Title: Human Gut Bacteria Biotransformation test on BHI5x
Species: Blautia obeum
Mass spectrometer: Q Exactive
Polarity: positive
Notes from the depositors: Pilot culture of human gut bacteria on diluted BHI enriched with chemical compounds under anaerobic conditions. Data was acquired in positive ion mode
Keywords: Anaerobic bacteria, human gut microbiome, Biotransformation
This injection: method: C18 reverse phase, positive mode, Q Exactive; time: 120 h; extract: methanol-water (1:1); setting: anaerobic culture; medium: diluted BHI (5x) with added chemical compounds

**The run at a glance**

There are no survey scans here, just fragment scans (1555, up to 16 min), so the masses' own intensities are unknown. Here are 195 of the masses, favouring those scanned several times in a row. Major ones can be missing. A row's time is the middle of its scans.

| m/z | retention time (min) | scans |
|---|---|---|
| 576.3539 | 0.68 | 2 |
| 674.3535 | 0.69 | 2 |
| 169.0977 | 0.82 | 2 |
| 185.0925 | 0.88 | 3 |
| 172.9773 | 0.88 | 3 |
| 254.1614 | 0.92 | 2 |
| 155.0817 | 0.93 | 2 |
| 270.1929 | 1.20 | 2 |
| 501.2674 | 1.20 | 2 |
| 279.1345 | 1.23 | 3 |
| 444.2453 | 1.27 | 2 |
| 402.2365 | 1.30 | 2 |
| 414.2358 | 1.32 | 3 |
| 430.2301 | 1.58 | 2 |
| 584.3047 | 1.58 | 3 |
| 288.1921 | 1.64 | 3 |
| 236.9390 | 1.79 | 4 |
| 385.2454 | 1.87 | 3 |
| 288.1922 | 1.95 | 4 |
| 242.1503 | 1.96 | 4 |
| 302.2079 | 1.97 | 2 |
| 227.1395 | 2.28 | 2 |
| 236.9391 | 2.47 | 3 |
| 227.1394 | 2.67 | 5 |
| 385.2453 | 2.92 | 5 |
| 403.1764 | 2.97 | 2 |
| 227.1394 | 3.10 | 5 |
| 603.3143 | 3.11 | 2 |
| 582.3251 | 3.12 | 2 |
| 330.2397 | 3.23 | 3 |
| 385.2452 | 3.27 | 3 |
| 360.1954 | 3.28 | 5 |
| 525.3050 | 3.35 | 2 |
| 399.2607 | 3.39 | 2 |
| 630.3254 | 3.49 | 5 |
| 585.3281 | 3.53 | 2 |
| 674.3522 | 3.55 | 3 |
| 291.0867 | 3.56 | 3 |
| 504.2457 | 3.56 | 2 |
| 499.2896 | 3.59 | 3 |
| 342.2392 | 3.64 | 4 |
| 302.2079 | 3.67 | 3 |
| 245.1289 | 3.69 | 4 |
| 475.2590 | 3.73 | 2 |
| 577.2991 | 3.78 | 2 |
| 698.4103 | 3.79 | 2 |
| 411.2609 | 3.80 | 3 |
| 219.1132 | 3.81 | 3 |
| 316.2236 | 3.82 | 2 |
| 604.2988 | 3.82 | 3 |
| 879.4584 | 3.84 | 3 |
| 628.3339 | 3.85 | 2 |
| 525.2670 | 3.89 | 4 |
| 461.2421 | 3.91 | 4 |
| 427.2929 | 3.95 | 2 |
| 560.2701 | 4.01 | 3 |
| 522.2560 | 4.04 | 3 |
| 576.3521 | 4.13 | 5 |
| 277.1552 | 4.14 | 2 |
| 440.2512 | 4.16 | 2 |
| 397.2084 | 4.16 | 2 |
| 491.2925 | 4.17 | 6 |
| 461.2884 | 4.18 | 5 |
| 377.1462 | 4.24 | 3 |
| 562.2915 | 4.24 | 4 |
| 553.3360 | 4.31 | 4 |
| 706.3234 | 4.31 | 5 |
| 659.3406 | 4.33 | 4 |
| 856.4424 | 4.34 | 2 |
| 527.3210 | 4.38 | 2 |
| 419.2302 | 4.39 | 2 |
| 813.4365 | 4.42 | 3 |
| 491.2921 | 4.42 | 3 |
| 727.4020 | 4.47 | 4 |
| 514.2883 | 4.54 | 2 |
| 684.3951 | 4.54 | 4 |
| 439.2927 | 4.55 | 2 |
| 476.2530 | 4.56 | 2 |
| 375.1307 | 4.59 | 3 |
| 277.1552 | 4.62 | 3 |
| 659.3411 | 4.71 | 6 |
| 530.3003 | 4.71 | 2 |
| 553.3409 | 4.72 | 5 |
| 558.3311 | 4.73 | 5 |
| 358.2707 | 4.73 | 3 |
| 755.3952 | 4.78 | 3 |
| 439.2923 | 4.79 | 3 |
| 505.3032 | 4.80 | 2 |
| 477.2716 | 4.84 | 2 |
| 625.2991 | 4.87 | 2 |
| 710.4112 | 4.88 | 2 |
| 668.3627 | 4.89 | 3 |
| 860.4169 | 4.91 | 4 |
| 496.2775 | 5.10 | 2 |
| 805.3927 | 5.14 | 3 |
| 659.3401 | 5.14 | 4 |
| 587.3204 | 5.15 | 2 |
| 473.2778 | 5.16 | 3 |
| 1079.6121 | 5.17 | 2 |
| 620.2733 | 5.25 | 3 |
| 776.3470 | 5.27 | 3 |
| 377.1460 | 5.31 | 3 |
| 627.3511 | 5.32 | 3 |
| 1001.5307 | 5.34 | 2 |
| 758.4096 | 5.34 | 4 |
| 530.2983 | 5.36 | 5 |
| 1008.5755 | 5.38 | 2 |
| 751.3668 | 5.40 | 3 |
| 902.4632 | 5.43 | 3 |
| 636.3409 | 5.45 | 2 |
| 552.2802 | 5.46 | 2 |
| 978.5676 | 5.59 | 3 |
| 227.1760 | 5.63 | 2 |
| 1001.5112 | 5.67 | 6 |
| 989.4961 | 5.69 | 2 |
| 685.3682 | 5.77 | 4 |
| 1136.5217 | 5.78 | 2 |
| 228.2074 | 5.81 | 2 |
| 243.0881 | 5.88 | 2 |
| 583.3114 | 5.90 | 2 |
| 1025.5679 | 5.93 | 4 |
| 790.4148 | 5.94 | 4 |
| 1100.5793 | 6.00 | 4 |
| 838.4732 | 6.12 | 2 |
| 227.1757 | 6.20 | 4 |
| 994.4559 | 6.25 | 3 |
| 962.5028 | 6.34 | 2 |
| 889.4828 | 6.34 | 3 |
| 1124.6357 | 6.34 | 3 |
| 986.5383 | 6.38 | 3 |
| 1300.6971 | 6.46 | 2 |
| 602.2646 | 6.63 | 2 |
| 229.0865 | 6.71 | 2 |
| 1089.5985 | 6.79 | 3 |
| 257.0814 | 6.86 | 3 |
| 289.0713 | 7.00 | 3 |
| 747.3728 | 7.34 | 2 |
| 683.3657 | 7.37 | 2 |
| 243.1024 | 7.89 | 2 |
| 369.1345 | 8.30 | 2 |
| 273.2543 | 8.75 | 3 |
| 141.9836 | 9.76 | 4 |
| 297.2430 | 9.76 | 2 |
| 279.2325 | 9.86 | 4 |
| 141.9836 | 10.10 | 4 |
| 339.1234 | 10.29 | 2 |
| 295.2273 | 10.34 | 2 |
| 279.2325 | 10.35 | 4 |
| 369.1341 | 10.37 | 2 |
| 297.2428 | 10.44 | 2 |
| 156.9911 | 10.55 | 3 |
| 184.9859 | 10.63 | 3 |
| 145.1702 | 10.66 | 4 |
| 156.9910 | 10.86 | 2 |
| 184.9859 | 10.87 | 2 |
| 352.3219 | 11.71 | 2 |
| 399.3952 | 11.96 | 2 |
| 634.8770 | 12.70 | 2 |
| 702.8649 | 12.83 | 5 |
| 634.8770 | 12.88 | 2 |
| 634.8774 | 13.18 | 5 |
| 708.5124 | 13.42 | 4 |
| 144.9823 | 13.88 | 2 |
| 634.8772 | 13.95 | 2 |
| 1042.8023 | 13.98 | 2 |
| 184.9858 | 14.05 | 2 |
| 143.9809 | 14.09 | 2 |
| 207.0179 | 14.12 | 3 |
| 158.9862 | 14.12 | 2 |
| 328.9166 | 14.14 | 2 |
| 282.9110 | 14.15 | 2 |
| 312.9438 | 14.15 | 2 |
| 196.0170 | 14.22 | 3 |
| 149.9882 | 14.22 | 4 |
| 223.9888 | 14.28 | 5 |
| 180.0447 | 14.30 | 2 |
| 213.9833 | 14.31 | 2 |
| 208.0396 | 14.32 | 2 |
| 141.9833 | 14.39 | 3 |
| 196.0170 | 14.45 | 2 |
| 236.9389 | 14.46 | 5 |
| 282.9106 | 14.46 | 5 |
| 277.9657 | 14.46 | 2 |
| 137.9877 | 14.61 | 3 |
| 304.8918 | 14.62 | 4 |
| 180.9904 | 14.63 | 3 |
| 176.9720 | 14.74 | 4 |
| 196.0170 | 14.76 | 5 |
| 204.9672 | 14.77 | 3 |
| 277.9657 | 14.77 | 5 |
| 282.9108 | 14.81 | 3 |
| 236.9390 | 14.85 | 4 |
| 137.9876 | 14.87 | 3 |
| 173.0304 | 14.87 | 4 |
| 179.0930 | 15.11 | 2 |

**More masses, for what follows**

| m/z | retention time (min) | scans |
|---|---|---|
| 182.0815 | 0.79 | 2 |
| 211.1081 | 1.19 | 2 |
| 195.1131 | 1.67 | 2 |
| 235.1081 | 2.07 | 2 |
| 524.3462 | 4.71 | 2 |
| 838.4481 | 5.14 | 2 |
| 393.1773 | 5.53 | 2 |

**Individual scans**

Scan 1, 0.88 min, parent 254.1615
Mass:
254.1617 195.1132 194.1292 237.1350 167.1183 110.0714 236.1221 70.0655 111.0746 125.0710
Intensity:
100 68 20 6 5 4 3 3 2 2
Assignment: [M+H]+ of C11H19N5O2; a weak lead is Verpacamide A, NC(N)=NCCCC1NC(=O)C2CCCN2C1=O or something close to it. Likely class: Carboxylic acids and derivatives.
Peak formulas, by exact mass: 110.0714 = C5H8N3+; 167.1183 = C9H15N2O+ (C2H5N3O lost); 194.1292 = C10H16N3O+ (CH4N2O lost); 195.1132 = C10H15N2O2+ (CH5N3 lost); 237.1350 = C11H17N4O2+ (NH3 lost); 254.1617 = C11H20N5O2+ (precursor)

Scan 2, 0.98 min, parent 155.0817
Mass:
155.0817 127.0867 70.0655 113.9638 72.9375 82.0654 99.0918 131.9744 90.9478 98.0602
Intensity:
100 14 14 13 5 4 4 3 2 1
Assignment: [M+H]+ of C7H10N2O2: Cyclo-prolylglycine, O=C1NCC(=O)N2CCCC12, or an isomer much like it. Likely class: Carboxylic acids and derivatives.
Peak formulas, by exact mass: 70.0655 = C4H8N+ (C3H3NO2 lost); 82.0654 = C5H8N+ (C2H3NO2 lost); 98.0602 = C5H8NO+ (C2H3NO lost); 99.0918 = C5H11N2+ (C2O2 lost); 127.0867 = C6H11N2O+ (CO lost); 155.0817 = C7H11N2O2+ (precursor)

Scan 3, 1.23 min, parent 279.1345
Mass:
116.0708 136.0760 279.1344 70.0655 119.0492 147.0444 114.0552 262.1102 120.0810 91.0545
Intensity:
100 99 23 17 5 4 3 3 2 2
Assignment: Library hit: tyrosyl-proline; C14H18N2O4; [M+H]+; NC(Cc1ccc(O)cc1)C(=O)N1CCCC1C(=O)O.
Peak formulas, by exact mass: 70.0655 = C4H8N+ pyrrolinium (proline/pyrrolidine immonium); 91.0545 = C7H7+ benzyl/tropylium; 114.0552 = C5H8NO2+ (*N1CCCC1C(=O)O); 116.0708 = C5H10NO2+ (*N1CCCC1C(=O)O); 119.0492 = C8H7O+; 136.0760 = C8H10NO+ tyrosine immonium; 147.0444 = C9H7O2+; 279.1344 = C14H19N2O4+ (precursor)

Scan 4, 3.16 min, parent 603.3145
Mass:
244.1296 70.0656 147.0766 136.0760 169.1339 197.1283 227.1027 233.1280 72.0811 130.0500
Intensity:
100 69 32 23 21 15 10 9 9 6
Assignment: Likely CC(C)C(N)C(=O)N1CCCC1C(=O)NC(Cc1ccc(O)cc1)C(=O)N1CCCC1C(=O)NC(CCC(N)=O)C(=O)O or a close isomer (C29H42N6O8, [M+H]+). Likely class: Polypeptides.
Peak formulas, by exact mass: 70.0656 = C4H8N+; 72.0811 = C4H10N+; 130.0500 = C5H8NO3+; 136.0760 = C8H10NO+; 147.0766 = C5H11N2O3+; 169.1339 = C9H17N2O+; 197.1283 = C10H17N2O2+; 227.1027 = C10H15N2O4+; 233.1280 = C13H17N2O2+; 244.1296 = C10H18N3O4+

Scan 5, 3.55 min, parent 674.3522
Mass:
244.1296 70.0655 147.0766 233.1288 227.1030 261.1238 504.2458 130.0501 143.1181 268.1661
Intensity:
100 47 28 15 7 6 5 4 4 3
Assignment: [M+H]+ of C32H47N7O9; a weak lead is CC(N)C(=O)NC(C(=O)N1CCCC1C(=O)NC(Cc1ccc(O)cc1)C(=O)N1CCCC1C(=O)NC(CCC(N)=O)C(=O)O)C(C)C or something close to it. Likely class: Carboxylic acids and derivatives.
Peak formulas, by exact mass: 70.0655 = C4H8N+; 130.0501 = C5H8NO3+; 147.0766 = C5H11N2O3+; 227.1030 = C10H15N2O4+; 233.1288 = C13H17N2O2+; 244.1296 = C10H18N3O4+; 261.1238 = C14H17N2O3+; 504.2458 = C24H34N5O7+
Chance of each structure for C32H47N7O9 [M+H]+: CC(N)C(=O)NC(C(=O)N1CCCC1C(=O)NC(Cc1ccc(O)cc1)C(=O)N1CCCC1C(=O)NC(CCC(N)=O)C(=O)O)C(C)C (47%); other (53%)

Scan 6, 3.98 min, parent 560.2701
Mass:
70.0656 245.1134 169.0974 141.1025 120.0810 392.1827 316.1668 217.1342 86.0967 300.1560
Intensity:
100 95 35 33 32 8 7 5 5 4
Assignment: Likely CC(N)C(=O)N1CCCC1C(=O)NC(Cc1ccccc1)C(=O)N1CCCC1C(=O)NC(CCC(=O)O)C(=O)O or a close isomer (C27H37N5O8, [M+H]+). Likely class: Polypeptides.
Peak formulas, by exact mass: 70.0656 = C4H8N+; 86.0967 = C5H12N+; 120.0810 = C8H10N+; 141.1025 = C7H13N2O+; 169.0974 = C8H13N2O2+; 217.1342 = C13H17N2O+; 245.1134 = C10H17N2O5+; 316.1668 = C17H22N3O3+; 392.1827 = C19H26N3O6+

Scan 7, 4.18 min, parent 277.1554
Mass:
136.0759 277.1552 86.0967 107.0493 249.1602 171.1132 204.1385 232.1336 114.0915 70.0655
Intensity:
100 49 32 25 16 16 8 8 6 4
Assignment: [M+H]+ of Cyclo(Tyr-Leu) (C15H20N2O3); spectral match. CC(C)CC1NC(=O)C(Cc2ccc(O)cc2)NC1=O Stereochemistry is not determined.
Peak formulas, by exact mass: 86.0967 = C5H12N+; 107.0493 = C7H7O+; 114.0915 = C6H12NO+; 136.0759 = C8H10NO+; 171.1132 = C8H15N2O2+; 204.1385 = C13H18NO+ (C2H3NO2 lost); 232.1336 = C14H18NO2+ (CH3NO lost); 249.1602 = C14H21N2O2+ (CO lost); 277.1552 = C15H21N2O3+ (precursor)

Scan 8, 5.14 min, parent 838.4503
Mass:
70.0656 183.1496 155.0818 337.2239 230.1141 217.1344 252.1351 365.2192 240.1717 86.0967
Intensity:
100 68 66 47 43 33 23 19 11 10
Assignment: [M+H]+ of C41H59N9O10; a weak lead is CCC(C)C(NC(=O)C1CCCN1C(=O)CNC(=O)C1CCCN1C(=O)C(Cc1ccccc1)NC(=O)C1CCCN1)C(=O)N1CCCC1C(=O)NC(CC(N)=O)C(=O)O or something close to it. Likely class: Peptidomimetics.
Peak formulas, by exact mass: 70.0656 = C4H8N+; 86.0967 = C5H12N+; 155.0818 = C7H11N2O2+; 183.1496 = C10H19N2O+; 217.1344 = C13H17N2O+; 230.1141 = C9H16N3O4+; 240.1717 = C12H22N3O2+; 252.1351 = C12H18N3O3+; 337.2239 = C17H29N4O3+
Chance of each structure for C41H59N9O10 [M+H]+: CCC(C)C(NC(=O)C1CCCN1C(=O)CNC(=O)C1CCCN1C(=O)C(Cc1ccccc1)NC(=O)C1CCCN1)C(=O)N1CCCC1C(=O)NC(CC(N)=O)C(=O)O (42%); CC(C)CC(NC(=O)C1CCCN1C(=O)CNC(=O)C1CCCN1C(=O)C(Cc1ccccc1)NC(=O)C1CCCN1)C(=O)N1CCCC1C(=O)NC(CC(N)=O)C(=O)O (in silico) (3%); other (55%)

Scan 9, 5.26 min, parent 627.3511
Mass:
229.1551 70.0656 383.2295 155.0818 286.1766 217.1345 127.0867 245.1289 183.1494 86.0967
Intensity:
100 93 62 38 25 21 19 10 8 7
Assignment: Likely Isoleucine, L-prolyl-phenylalanyl-prolylglycyl-prolyl-, CCC(C)C(NC(=O)C1CCCN1C(=O)CNC(=O)C1CCCN1C(=O)C(Cc1ccccc1)NC(=O)C1CCCN1)C(=O)O or a close isomer (C32H46N6O7, [M+H]+). Likely class: Polypeptides.
Peak formulas, by exact mass: 70.0656 = C4H8N+; 86.0967 = C5H12N+; 127.0867 = C6H11N2O+; 155.0818 = C7H11N2O2+; 183.1494 = C10H19N2O+; 217.1345 = C13H17N2O+; 229.1551 = C11H21N2O3+; 245.1289 = C14H17N2O2+; 286.1766 = C13H24N3O4+; 383.2295 = C18H31N4O5+

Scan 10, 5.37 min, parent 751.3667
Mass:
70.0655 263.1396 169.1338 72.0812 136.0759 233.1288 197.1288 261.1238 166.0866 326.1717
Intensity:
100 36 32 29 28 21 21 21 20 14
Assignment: [M+H]+ of C38H50N6O10; a weak lead is CC(C)C(NC(=O)C1CCCN1C(=O)C(N)Cc1ccc(O)cc1)C(=O)NC(CCC(=O)O)C(=O)N1CCCC1C(=O)NC(Cc1ccccc1)C(=O)O or something close to it. Likely class: Carboxylic acids and derivatives.
Peak formulas, by exact mass: 70.0655 = C4H8N+; 72.0812 = C4H10N+; 136.0759 = C8H10NO+; 166.0866 = C9H12NO2+; 169.1338 = C9H17N2O+; 197.1288 = C10H17N2O2+; 233.1288 = C13H17N2O2+; 261.1238 = C14H17N2O3+; 263.1396 = C14H19N2O3+; 326.1717 = C15H24N3O5+

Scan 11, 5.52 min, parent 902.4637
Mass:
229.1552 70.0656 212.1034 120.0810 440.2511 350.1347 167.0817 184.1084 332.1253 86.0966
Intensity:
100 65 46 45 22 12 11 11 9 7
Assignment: [M+H]+ of C42H63N9O13; a weak lead is CCC(C)C(NC(=O)C1CCCN1C(=O)C(CC(N)=O)NC(=O)C1CCCN1C(=O)C(NC(=O)C(CC(=O)O)NC(=O)C(CO)NC(=O)C(N)Cc1ccccc1)C(C)CC)C(=O)O or something close to it. Likely class: Peptidomimetics.
Peak formulas, by exact mass: 70.0656 = C4H8N+; 86.0966 = C5H12N+; 120.0810 = C8H10N+; 167.0817 = C8H11N2O2+; 184.1084 = C8H14N3O2+; 212.1034 = C9H14N3O3+; 229.1552 = C11H21N2O3+; 350.1347 = C16H20N3O6+
Chance of each structure for C42H63N9O13 [M+H]+: CCC(C)C(NC(=O)C1CCCN1C(=O)C(CC(N)=O)NC(=O)C1CCCN1C(=O)C(NC(=O)C(CC(=O)O)NC(=O)C(CO)NC(=O)C(N)Cc1ccccc1)C(C)CC)C(=O)O (28%); CCC(C)C(NC(=O)C(CC(=O)O)NC(=O)C(CO)NC(=O)C(N)Cc1ccccc1)C(=O)N1CCCC1C(=O)NC(CC(N)=O)C(=O)N1CCCC1C(=O)NC(CC(C)C)C(=O)O (in silico) (3%); other (69%)

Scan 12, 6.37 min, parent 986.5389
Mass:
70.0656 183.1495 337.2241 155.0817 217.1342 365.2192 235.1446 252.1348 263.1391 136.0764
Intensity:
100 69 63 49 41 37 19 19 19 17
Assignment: [M+H]+ of C51H71N9O11; a weak lead is CCC(C)C(NC(=O)C1CCCN1C(=O)CNC(=O)C1CCCN1C(=O)C(Cc1ccccc1)NC(=O)C1CCCN1C(=O)C(Cc1ccc(O)cc1)NC(=O)C(N)C(C)C)C(=O)N1CCCC1C(=O)O or something close to it.
Peak formulas, by exact mass: 70.0656 = C4H8N+; 136.0764 = C8H10NO+; 155.0817 = C7H11N2O2+; 183.1495 = C10H19N2O+; 217.1342 = C13H17N2O+; 235.1446 = C13H19N2O2+; 252.1348 = C12H18N3O3+; 263.1391 = C14H19N2O3+; 337.2241 = C17H29N4O3+
Chance of each structure for C51H71N9O11 [M+H]+: CCC(C)C(NC(=O)C1CCCN1C(=O)CNC(=O)C1CCCN1C(=O)C(Cc1ccccc1)NC(=O)C1CCCN1C(=O)C(Cc1ccc(O)cc1)NC(=O)C(N)C(C)C)C(=O)N1CCCC1C(=O)O (35%); other (65%)

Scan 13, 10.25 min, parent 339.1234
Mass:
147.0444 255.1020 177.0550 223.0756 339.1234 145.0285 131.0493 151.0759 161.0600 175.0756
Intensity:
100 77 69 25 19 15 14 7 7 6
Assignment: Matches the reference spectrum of Demethoxycurcumin. Formula C20H18O5, ion [M+H]+, structure c1(C=CC(=O)CC(=O)C=Cc2ccc(O)c(OC)c2)ccc(O)cc1. Belongs to Phenylpropanoids and polyketides > Diarylheptanoids.
Peak formulas, by exact mass: 131.0493 = C9H7O+; 145.0285 = C9H5O2+; 147.0444 = C9H7O2+ coumaroyl acylium; 151.0759 = C9H11O2+; 161.0600 = C10H9O2+ (*CC(=O)C=Cc1ccc(O)cc1); 175.0756 = C11H11O2+; 177.0550 = C10H9O3+ feruloyl acylium; 223.0756 = C15H11O2+; 255.1020 = C16H15O3+ (C4H4O2 lost); 339.1234 = C20H19O5+ (precursor)

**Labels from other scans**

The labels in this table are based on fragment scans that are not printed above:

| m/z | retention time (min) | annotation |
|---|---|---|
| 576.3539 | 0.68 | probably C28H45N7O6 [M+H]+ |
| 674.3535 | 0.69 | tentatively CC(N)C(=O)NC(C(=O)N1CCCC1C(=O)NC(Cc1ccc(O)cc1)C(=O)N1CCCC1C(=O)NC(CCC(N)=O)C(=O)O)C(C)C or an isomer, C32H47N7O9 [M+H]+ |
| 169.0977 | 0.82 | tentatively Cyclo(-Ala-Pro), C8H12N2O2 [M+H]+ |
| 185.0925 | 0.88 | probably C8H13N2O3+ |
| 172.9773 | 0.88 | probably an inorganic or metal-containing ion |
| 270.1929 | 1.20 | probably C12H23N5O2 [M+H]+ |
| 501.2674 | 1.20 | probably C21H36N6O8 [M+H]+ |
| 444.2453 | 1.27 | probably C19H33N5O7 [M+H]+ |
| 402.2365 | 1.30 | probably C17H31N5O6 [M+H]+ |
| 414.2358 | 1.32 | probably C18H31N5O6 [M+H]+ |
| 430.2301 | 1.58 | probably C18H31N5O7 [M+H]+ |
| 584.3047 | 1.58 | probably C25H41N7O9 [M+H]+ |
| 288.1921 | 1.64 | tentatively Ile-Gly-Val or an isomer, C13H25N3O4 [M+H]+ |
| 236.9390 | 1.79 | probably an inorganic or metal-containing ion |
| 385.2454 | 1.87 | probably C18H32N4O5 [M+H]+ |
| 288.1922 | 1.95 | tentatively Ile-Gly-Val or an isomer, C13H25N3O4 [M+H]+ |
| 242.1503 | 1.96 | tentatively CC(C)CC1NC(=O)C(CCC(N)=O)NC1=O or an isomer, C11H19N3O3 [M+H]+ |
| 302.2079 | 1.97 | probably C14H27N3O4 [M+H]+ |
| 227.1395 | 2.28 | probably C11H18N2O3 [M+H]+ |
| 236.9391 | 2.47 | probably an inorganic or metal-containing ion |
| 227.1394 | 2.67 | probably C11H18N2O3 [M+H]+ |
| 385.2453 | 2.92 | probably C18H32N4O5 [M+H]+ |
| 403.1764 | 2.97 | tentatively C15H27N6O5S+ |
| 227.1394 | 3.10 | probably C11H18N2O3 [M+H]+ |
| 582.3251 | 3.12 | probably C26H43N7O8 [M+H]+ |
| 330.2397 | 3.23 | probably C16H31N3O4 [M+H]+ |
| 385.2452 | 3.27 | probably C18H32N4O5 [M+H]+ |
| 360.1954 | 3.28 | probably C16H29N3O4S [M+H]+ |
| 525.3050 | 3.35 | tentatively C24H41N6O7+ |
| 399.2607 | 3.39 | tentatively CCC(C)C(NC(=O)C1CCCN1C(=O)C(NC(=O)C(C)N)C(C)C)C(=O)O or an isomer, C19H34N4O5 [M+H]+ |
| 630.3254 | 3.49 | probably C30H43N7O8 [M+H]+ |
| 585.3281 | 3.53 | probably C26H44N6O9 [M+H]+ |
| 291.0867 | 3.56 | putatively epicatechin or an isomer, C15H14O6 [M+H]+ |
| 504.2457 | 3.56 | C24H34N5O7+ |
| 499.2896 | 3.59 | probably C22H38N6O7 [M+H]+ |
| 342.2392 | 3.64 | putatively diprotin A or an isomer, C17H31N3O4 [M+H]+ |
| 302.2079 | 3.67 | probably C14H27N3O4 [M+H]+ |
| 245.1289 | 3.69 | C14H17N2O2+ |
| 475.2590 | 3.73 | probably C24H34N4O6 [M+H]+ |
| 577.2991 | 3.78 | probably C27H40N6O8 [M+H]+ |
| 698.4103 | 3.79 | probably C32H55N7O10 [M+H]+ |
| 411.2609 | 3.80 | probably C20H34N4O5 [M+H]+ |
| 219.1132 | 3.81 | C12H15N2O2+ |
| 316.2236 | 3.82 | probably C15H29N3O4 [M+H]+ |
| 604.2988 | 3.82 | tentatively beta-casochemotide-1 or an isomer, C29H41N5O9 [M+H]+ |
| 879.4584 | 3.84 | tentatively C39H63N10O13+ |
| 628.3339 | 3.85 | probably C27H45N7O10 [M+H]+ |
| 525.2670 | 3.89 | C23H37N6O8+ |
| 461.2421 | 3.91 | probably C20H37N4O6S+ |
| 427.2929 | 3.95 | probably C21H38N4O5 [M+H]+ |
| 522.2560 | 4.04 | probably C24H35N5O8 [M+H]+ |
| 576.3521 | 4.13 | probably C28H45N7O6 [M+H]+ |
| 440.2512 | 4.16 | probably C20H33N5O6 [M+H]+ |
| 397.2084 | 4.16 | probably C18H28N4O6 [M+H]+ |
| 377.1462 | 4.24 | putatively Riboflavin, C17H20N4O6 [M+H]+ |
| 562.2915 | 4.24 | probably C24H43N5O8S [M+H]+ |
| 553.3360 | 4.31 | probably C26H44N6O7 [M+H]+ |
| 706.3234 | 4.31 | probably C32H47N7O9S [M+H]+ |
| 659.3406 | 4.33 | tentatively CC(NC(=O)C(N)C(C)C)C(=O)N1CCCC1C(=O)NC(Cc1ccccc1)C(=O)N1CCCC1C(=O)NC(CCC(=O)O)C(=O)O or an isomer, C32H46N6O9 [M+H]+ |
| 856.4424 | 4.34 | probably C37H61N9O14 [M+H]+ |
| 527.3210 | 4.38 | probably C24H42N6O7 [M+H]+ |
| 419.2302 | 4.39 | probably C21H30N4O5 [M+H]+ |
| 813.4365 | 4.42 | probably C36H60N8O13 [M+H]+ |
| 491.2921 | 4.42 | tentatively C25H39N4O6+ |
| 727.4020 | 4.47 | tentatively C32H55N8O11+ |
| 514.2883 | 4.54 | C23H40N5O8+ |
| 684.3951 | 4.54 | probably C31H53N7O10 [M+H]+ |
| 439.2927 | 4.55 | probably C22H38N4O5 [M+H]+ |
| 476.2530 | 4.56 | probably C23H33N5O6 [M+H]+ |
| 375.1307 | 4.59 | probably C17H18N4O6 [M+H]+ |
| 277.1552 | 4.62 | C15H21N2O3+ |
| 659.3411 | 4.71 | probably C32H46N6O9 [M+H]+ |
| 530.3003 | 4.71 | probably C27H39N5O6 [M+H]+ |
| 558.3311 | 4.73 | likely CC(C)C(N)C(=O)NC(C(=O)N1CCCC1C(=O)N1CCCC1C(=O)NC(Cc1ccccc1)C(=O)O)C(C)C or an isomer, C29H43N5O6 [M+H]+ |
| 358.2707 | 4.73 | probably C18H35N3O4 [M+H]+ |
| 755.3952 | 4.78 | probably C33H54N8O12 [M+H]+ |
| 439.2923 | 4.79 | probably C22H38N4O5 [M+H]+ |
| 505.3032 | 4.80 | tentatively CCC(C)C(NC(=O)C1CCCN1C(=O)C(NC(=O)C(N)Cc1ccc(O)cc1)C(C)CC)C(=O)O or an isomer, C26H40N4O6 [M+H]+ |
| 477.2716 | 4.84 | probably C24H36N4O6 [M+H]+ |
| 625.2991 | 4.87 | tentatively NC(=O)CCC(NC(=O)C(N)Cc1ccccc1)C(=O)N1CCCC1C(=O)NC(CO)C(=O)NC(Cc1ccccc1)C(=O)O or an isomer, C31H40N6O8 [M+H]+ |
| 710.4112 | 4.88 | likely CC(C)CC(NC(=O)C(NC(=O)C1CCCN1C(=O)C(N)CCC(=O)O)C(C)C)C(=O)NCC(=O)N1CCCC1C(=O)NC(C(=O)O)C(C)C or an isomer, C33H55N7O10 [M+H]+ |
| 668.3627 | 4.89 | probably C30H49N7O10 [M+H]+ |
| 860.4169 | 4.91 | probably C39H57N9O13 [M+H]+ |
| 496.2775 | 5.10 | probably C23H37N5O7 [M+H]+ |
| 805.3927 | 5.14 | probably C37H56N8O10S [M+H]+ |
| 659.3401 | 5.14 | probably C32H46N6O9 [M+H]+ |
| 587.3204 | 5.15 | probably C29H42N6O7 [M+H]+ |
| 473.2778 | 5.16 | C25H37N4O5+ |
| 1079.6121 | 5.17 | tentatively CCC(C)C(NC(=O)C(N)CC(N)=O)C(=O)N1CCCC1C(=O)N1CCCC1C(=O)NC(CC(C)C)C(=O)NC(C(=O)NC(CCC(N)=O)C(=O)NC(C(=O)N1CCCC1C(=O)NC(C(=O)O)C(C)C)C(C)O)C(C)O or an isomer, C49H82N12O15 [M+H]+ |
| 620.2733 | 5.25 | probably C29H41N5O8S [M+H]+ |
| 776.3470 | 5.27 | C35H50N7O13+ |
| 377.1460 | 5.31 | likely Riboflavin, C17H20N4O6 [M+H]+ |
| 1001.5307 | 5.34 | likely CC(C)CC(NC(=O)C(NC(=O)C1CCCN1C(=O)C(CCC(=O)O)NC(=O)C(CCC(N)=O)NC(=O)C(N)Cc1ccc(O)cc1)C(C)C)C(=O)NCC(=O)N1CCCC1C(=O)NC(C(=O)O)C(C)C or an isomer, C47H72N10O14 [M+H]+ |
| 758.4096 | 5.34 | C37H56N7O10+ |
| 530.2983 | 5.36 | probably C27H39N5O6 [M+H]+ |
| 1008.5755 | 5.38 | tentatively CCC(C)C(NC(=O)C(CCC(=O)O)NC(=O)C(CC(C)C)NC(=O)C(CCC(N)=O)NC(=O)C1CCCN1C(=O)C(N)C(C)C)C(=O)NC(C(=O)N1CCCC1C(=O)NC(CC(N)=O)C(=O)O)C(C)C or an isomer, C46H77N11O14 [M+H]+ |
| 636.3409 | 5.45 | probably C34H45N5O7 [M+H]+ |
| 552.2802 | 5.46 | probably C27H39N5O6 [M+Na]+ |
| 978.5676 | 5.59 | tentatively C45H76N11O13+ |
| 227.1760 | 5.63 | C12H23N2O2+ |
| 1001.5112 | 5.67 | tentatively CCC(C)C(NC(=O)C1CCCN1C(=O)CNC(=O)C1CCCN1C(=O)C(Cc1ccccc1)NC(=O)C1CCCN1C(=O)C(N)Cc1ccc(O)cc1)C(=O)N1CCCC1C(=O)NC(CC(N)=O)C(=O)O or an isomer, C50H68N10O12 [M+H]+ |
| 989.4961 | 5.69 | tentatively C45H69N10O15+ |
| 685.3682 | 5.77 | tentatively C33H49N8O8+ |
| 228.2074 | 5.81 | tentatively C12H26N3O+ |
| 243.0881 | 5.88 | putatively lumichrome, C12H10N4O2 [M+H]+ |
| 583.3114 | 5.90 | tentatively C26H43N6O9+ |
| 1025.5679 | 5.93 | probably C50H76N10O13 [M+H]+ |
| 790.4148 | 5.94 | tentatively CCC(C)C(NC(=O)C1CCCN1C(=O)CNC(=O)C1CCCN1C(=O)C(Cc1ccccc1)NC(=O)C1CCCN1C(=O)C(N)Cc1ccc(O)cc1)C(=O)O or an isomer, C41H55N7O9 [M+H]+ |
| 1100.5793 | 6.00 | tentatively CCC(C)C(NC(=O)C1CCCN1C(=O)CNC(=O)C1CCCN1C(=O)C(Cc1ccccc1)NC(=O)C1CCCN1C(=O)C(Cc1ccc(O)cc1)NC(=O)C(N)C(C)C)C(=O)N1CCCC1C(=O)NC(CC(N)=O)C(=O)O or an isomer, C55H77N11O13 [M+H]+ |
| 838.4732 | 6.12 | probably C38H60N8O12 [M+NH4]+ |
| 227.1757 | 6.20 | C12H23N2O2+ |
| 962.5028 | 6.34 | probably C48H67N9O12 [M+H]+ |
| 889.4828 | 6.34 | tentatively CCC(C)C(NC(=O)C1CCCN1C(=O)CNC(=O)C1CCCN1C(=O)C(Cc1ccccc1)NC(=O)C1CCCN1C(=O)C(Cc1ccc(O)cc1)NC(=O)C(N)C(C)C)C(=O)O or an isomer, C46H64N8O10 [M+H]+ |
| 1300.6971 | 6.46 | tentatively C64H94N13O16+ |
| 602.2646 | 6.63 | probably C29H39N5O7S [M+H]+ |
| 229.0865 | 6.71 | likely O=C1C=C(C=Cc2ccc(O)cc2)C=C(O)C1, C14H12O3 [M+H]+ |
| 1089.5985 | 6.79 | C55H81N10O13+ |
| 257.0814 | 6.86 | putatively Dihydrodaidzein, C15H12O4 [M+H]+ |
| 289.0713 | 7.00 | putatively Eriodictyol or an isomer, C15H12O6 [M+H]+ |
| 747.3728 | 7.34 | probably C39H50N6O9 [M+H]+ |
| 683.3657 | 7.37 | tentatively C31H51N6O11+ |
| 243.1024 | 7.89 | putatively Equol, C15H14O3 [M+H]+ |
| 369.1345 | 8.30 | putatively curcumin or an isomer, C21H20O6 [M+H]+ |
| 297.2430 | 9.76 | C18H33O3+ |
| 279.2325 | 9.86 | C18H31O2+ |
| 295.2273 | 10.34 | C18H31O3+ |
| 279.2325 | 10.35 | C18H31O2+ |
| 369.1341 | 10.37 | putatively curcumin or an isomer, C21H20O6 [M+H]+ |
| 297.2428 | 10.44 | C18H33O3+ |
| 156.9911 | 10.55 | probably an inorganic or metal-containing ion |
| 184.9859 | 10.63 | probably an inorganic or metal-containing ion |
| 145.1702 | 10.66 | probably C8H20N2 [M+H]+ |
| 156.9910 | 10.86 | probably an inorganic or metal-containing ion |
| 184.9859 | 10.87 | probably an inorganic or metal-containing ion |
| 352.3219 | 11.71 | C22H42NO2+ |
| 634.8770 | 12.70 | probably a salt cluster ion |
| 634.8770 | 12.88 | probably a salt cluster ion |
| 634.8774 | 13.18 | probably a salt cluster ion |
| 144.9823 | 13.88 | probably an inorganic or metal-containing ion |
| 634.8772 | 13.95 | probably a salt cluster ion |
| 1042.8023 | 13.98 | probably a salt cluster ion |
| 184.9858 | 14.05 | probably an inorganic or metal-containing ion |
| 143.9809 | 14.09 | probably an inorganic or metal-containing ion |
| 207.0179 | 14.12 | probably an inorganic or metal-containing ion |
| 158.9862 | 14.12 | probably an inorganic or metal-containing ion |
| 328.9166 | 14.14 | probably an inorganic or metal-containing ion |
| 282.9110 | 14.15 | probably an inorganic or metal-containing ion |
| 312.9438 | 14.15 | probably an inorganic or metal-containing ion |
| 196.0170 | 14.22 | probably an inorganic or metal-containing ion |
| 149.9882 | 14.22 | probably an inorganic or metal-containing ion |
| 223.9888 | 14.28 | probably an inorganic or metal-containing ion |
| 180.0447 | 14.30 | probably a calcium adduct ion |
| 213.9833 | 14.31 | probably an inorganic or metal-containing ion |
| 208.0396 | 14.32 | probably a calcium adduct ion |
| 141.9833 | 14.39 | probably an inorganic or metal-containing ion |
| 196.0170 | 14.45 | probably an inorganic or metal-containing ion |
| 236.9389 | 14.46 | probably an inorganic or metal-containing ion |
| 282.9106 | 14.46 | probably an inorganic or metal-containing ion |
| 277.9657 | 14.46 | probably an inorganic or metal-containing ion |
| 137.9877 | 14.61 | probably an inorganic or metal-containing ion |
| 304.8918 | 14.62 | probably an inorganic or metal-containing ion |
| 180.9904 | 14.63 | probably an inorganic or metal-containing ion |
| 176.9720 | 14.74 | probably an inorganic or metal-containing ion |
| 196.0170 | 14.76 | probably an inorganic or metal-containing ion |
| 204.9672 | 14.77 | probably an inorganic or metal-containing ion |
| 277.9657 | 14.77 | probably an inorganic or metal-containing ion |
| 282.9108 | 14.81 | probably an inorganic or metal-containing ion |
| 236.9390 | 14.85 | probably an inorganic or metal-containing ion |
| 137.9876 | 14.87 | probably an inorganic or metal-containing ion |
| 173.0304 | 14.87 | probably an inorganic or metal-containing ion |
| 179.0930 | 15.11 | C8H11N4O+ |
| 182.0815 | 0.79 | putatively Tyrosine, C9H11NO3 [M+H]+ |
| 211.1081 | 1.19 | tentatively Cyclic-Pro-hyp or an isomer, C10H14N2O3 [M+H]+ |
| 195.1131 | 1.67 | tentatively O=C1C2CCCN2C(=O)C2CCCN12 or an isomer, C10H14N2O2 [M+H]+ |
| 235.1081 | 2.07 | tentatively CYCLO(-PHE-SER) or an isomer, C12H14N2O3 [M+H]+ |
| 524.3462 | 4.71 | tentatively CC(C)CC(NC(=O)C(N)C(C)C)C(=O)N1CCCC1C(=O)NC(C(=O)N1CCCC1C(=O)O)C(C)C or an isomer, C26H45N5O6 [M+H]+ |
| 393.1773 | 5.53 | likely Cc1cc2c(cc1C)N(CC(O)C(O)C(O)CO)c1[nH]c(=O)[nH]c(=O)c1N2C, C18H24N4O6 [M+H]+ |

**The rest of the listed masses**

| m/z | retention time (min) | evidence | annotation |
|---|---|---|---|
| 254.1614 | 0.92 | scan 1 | tentatively Verpacamide A or an isomer, C11H19N5O2 [M+H]+ |
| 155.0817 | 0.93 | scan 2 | Cyclo-prolylglycine or an isomer, C7H10N2O2 [M+H]+ |
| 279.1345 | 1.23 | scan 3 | putatively tyrosyl-proline, C14H18N2O4 [M+H]+ |
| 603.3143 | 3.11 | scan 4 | likely CC(C)C(N)C(=O)N1CCCC1C(=O)NC(Cc1ccc(O)cc1)C(=O)N1CCCC1C(=O)NC(CCC(N)=O)C(=O)O or an isomer, C29H42N6O8 [M+H]+ |
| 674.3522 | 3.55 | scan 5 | tentatively CC(N)C(=O)NC(C(=O)N1CCCC1C(=O)NC(Cc1ccc(O)cc1)C(=O)N1CCCC1C(=O)NC(CCC(N)=O)C(=O)O)C(C)C or an isomer, C32H47N7O9 [M+H]+ |
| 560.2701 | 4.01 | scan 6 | likely CC(N)C(=O)N1CCCC1C(=O)NC(Cc1ccccc1)C(=O)N1CCCC1C(=O)NC(CCC(=O)O)C(=O)O or an isomer, C27H37N5O8 [M+H]+ |
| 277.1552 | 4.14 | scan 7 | putatively Cyclo(Tyr-Leu) or an isomer, C15H20N2O3 [M+H]+ |
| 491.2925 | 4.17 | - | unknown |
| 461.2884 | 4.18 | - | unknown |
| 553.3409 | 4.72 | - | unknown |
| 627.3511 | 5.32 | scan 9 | likely Isoleucine, L-prolyl-phenylalanyl-prolylglycyl-prolyl- or an isomer, C32H46N6O7 [M+H]+ |
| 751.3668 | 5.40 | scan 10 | tentatively CC(C)C(NC(=O)C1CCCN1C(=O)C(N)Cc1ccc(O)cc1)C(=O)NC(CCC(=O)O)C(=O)N1CCCC1C(=O)NC(Cc1ccccc1)C(=O)O or an isomer, C38H50N6O10 [M+H]+ |
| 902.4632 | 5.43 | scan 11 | tentatively CCC(C)C(NC(=O)C1CCCN1C(=O)C(CC(N)=O)NC(=O)C1CCCN1C(=O)C(NC(=O)C(CC(=O)O)NC(=O)C(CO)NC(=O)C(N)Cc1ccccc1)C(C)CC)C(=O)O or an isomer, C42H63N9O13 [M+H]+ |
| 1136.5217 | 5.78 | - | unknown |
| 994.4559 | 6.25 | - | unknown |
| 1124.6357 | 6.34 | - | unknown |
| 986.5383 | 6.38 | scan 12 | tentatively CCC(C)C(NC(=O)C1CCCN1C(=O)CNC(=O)C1CCCN1C(=O)C(Cc1ccccc1)NC(=O)C1CCCN1C(=O)C(Cc1ccc(O)cc1)NC(=O)C(N)C(C)C)C(=O)N1CCCC1C(=O)O or an isomer, C51H71N9O11 [M+H]+ |
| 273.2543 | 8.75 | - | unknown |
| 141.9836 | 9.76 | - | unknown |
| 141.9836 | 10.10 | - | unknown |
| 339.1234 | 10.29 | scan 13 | putatively Demethoxycurcumin, C20H18O5 [M+H]+ |
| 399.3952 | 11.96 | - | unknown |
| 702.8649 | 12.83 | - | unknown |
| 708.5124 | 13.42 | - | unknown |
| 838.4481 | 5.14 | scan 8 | tentatively CCC(C)C(NC(=O)C1CCCN1C(=O)CNC(=O)C1CCCN1C(=O)C(Cc1ccccc1)NC(=O)C1CCCN1)C(=O)N1CCCC1C(=O)NC(CC(N)=O)C(=O)O or an isomer, C41H59N9O10 [M+H]+ |

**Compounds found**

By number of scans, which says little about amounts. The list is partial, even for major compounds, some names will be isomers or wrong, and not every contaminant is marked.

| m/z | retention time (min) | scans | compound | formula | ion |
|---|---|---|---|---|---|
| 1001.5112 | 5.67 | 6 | tentatively CCC(C)C(NC(=O)C1CCCN1C(=O)CNC(=O)C1CCCN1C(=O)C(Cc1ccccc1)NC(=O)C1CCCN1C(=O)C(N)Cc1ccc(O)cc1)C(=O)N1CCCC1C(=O)NC(CC(N)=O)C(=O)O or an isomer | C50H68N10O12 | [M+H]+ |
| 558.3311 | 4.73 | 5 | likely CC(C)C(N)C(=O)NC(C(=O)N1CCCC1C(=O)N1CCCC1C(=O)NC(Cc1ccccc1)C(=O)O)C(C)C or an isomer | C29H43N5O6 | [M+H]+ |
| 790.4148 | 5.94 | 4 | tentatively CCC(C)C(NC(=O)C1CCCN1C(=O)CNC(=O)C1CCCN1C(=O)C(Cc1ccccc1)NC(=O)C1CCCN1C(=O)C(N)Cc1ccc(O)cc1)C(=O)O or an isomer | C41H55N7O9 | [M+H]+ |
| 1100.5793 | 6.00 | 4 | tentatively CCC(C)C(NC(=O)C1CCCN1C(=O)CNC(=O)C1CCCN1C(=O)C(Cc1ccccc1)NC(=O)C1CCCN1C(=O)C(Cc1ccc(O)cc1)NC(=O)C(N)C(C)C)C(=O)N1CCCC1C(=O)NC(CC(N)=O)C(=O)O or an isomer | C55H77N11O13 | [M+H]+ |
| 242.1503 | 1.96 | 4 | tentatively CC(C)CC1NC(=O)C(CCC(N)=O)NC1=O or an isomer | C11H19N3O3 | [M+H]+ |
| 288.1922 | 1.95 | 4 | tentatively Ile-Gly-Val or an isomer | C13H25N3O4 | [M+H]+ |
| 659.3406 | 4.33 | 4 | tentatively CC(NC(=O)C(N)C(C)C)C(=O)N1CCCC1C(=O)NC(Cc1ccccc1)C(=O)N1CCCC1C(=O)NC(CCC(=O)O)C(=O)O or an isomer | C32H46N6O9 | [M+H]+ |
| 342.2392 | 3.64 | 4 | putatively diprotin A or an isomer | C17H31N3O4 | [M+H]+ |
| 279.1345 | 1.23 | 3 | putatively tyrosyl-proline | C14H18N2O4 | [M+H]+ |
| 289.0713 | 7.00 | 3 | putatively Eriodictyol or an isomer | C15H12O6 | [M+H]+ |
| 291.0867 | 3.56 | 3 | putatively epicatechin or an isomer | C15H14O6 | [M+H]+ |
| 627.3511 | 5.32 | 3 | likely Isoleucine, L-prolyl-phenylalanyl-prolylglycyl-prolyl- or an isomer | C32H46N6O7 | [M+H]+ |
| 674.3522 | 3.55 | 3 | tentatively CC(N)C(=O)NC(C(=O)N1CCCC1C(=O)NC(Cc1ccc(O)cc1)C(=O)N1CCCC1C(=O)NC(CCC(N)=O)C(=O)O)C(C)C or an isomer | C32H47N7O9 | [M+H]+ |
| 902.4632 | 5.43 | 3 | tentatively CCC(C)C(NC(=O)C1CCCN1C(=O)C(CC(N)=O)NC(=O)C1CCCN1C(=O)C(NC(=O)C(CC(=O)O)NC(=O)C(CO)NC(=O)C(N)Cc1ccccc1)C(C)CC)C(=O)O or an isomer | C42H63N9O13 | [M+H]+ |
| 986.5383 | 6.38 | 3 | tentatively CCC(C)C(NC(=O)C1CCCN1C(=O)CNC(=O)C1CCCN1C(=O)C(Cc1ccccc1)NC(=O)C1CCCN1C(=O)C(Cc1ccc(O)cc1)NC(=O)C(N)C(C)C)C(=O)N1CCCC1C(=O)O or an isomer | C51H71N9O11 | [M+H]+ |
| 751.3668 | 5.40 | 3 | tentatively CC(C)C(NC(=O)C1CCCN1C(=O)C(N)Cc1ccc(O)cc1)C(=O)NC(CCC(=O)O)C(=O)N1CCCC1C(=O)NC(Cc1ccccc1)C(=O)O or an isomer | C38H50N6O10 | [M+H]+ |
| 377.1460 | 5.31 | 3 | likely Riboflavin | C17H20N4O6 | [M+H]+ |
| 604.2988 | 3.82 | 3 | tentatively beta-casochemotide-1 or an isomer | C29H41N5O9 | [M+H]+ |
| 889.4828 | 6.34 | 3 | tentatively CCC(C)C(NC(=O)C1CCCN1C(=O)CNC(=O)C1CCCN1C(=O)C(Cc1ccccc1)NC(=O)C1CCCN1C(=O)C(Cc1ccc(O)cc1)NC(=O)C(N)C(C)C)C(=O)O or an isomer | C46H64N8O10 | [M+H]+ |
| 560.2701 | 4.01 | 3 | likely CC(N)C(=O)N1CCCC1C(=O)NC(Cc1ccccc1)C(=O)N1CCCC1C(=O)NC(CCC(=O)O)C(=O)O or an isomer | C27H37N5O8 | [M+H]+ |
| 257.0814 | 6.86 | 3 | putatively Dihydrodaidzein | C15H12O4 | [M+H]+ |
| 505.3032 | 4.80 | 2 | tentatively CCC(C)C(NC(=O)C1CCCN1C(=O)C(NC(=O)C(N)Cc1ccc(O)cc1)C(C)CC)C(=O)O or an isomer | C26H40N4O6 | [M+H]+ |
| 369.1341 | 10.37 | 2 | putatively curcumin or an isomer | C21H20O6 | [M+H]+ |
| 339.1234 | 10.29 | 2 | putatively Demethoxycurcumin | C20H18O5 | [M+H]+ |
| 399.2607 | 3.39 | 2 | tentatively CCC(C)C(NC(=O)C1CCCN1C(=O)C(NC(=O)C(C)N)C(C)C)C(=O)O or an isomer | C19H34N4O5 | [M+H]+ |
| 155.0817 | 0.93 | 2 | Cyclo-prolylglycine or an isomer | C7H10N2O2 | [M+H]+ |
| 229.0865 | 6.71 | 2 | likely O=C1C=C(C=Cc2ccc(O)cc2)C=C(O)C1 | C14H12O3 | [M+H]+ |
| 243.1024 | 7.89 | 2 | putatively Equol | C15H14O3 | [M+H]+ |
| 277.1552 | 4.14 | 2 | putatively Cyclo(Tyr-Leu) or an isomer | C15H20N2O3 | [M+H]+ |
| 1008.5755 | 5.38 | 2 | tentatively CCC(C)C(NC(=O)C(CCC(=O)O)NC(=O)C(CC(C)C)NC(=O)C(CCC(N)=O)NC(=O)C1CCCN1C(=O)C(N)C(C)C)C(=O)NC(C(=O)N1CCCC1C(=O)NC(CC(N)=O)C(=O)O)C(C)C or an isomer | C46H77N11O14 | [M+H]+ |
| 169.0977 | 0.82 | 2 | tentatively Cyclo(-Ala-Pro) | C8H12N2O2 | [M+H]+ |
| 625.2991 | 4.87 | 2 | tentatively NC(=O)CCC(NC(=O)C(N)Cc1ccccc1)C(=O)N1CCCC1C(=O)NC(CO)C(=O)NC(Cc1ccccc1)C(=O)O or an isomer | C31H40N6O8 | [M+H]+ |
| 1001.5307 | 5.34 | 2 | likely CC(C)CC(NC(=O)C(NC(=O)C1CCCN1C(=O)C(CCC(=O)O)NC(=O)C(CCC(N)=O)NC(=O)C(N)Cc1ccc(O)cc1)C(C)C)C(=O)NCC(=O)N1CCCC1C(=O)NC(C(=O)O)C(C)C or an isomer | C47H72N10O14 | [M+H]+ |
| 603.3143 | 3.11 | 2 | likely CC(C)C(N)C(=O)N1CCCC1C(=O)NC(Cc1ccc(O)cc1)C(=O)N1CCCC1C(=O)NC(CCC(N)=O)C(=O)O or an isomer | C29H42N6O8 | [M+H]+ |
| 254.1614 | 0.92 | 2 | tentatively Verpacamide A or an isomer | C11H19N5O2 | [M+H]+ |
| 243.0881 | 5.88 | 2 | putatively lumichrome | C12H10N4O2 | [M+H]+ |
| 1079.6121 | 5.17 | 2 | tentatively CCC(C)C(NC(=O)C(N)CC(N)=O)C(=O)N1CCCC1C(=O)N1CCCC1C(=O)NC(CC(C)C)C(=O)NC(C(=O)NC(CCC(N)=O)C(=O)NC(C(=O)N1CCCC1C(=O)NC(C(=O)O)C(C)C)C(C)O)C(C)O or an isomer | C49H82N12O15 | [M+H]+ |
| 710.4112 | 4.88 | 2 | likely CC(C)CC(NC(=O)C(NC(=O)C1CCCN1C(=O)C(N)CCC(=O)O)C(C)C)C(=O)NCC(=O)N1CCCC1C(=O)NC(C(=O)O)C(C)C or an isomer | C33H55N7O10 | [M+H]+ |
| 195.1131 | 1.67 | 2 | tentatively O=C1C2CCCN2C(=O)C2CCCN12 or an isomer | C10H14N2O2 | [M+H]+ |
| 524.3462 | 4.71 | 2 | tentatively CC(C)CC(NC(=O)C(N)C(C)C)C(=O)N1CCCC1C(=O)NC(C(=O)N1CCCC1C(=O)O)C(C)C or an isomer | C26H45N5O6 | [M+H]+ |
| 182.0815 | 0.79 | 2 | putatively Tyrosine | C9H11NO3 | [M+H]+ |
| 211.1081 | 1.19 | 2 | tentatively Cyclic-Pro-hyp or an isomer | C10H14N2O3 | [M+H]+ |
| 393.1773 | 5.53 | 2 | likely Cc1cc2c(cc1C)N(CC(O)C(O)C(O)CO)c1[nH]c(=O)[nH]c(=O)c1N2C | C18H24N4O6 | [M+H]+ |
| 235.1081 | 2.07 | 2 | tentatively CYCLO(-PHE-SER) or an isomer | C12H14N2O3 | [M+H]+ |
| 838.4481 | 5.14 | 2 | tentatively CCC(C)C(NC(=O)C1CCCN1C(=O)CNC(=O)C1CCCN1C(=O)C(Cc1ccccc1)NC(=O)C1CCCN1)C(=O)N1CCCC1C(=O)NC(CC(N)=O)C(=O)O or an isomer | C41H59N9O10 | [M+H]+ |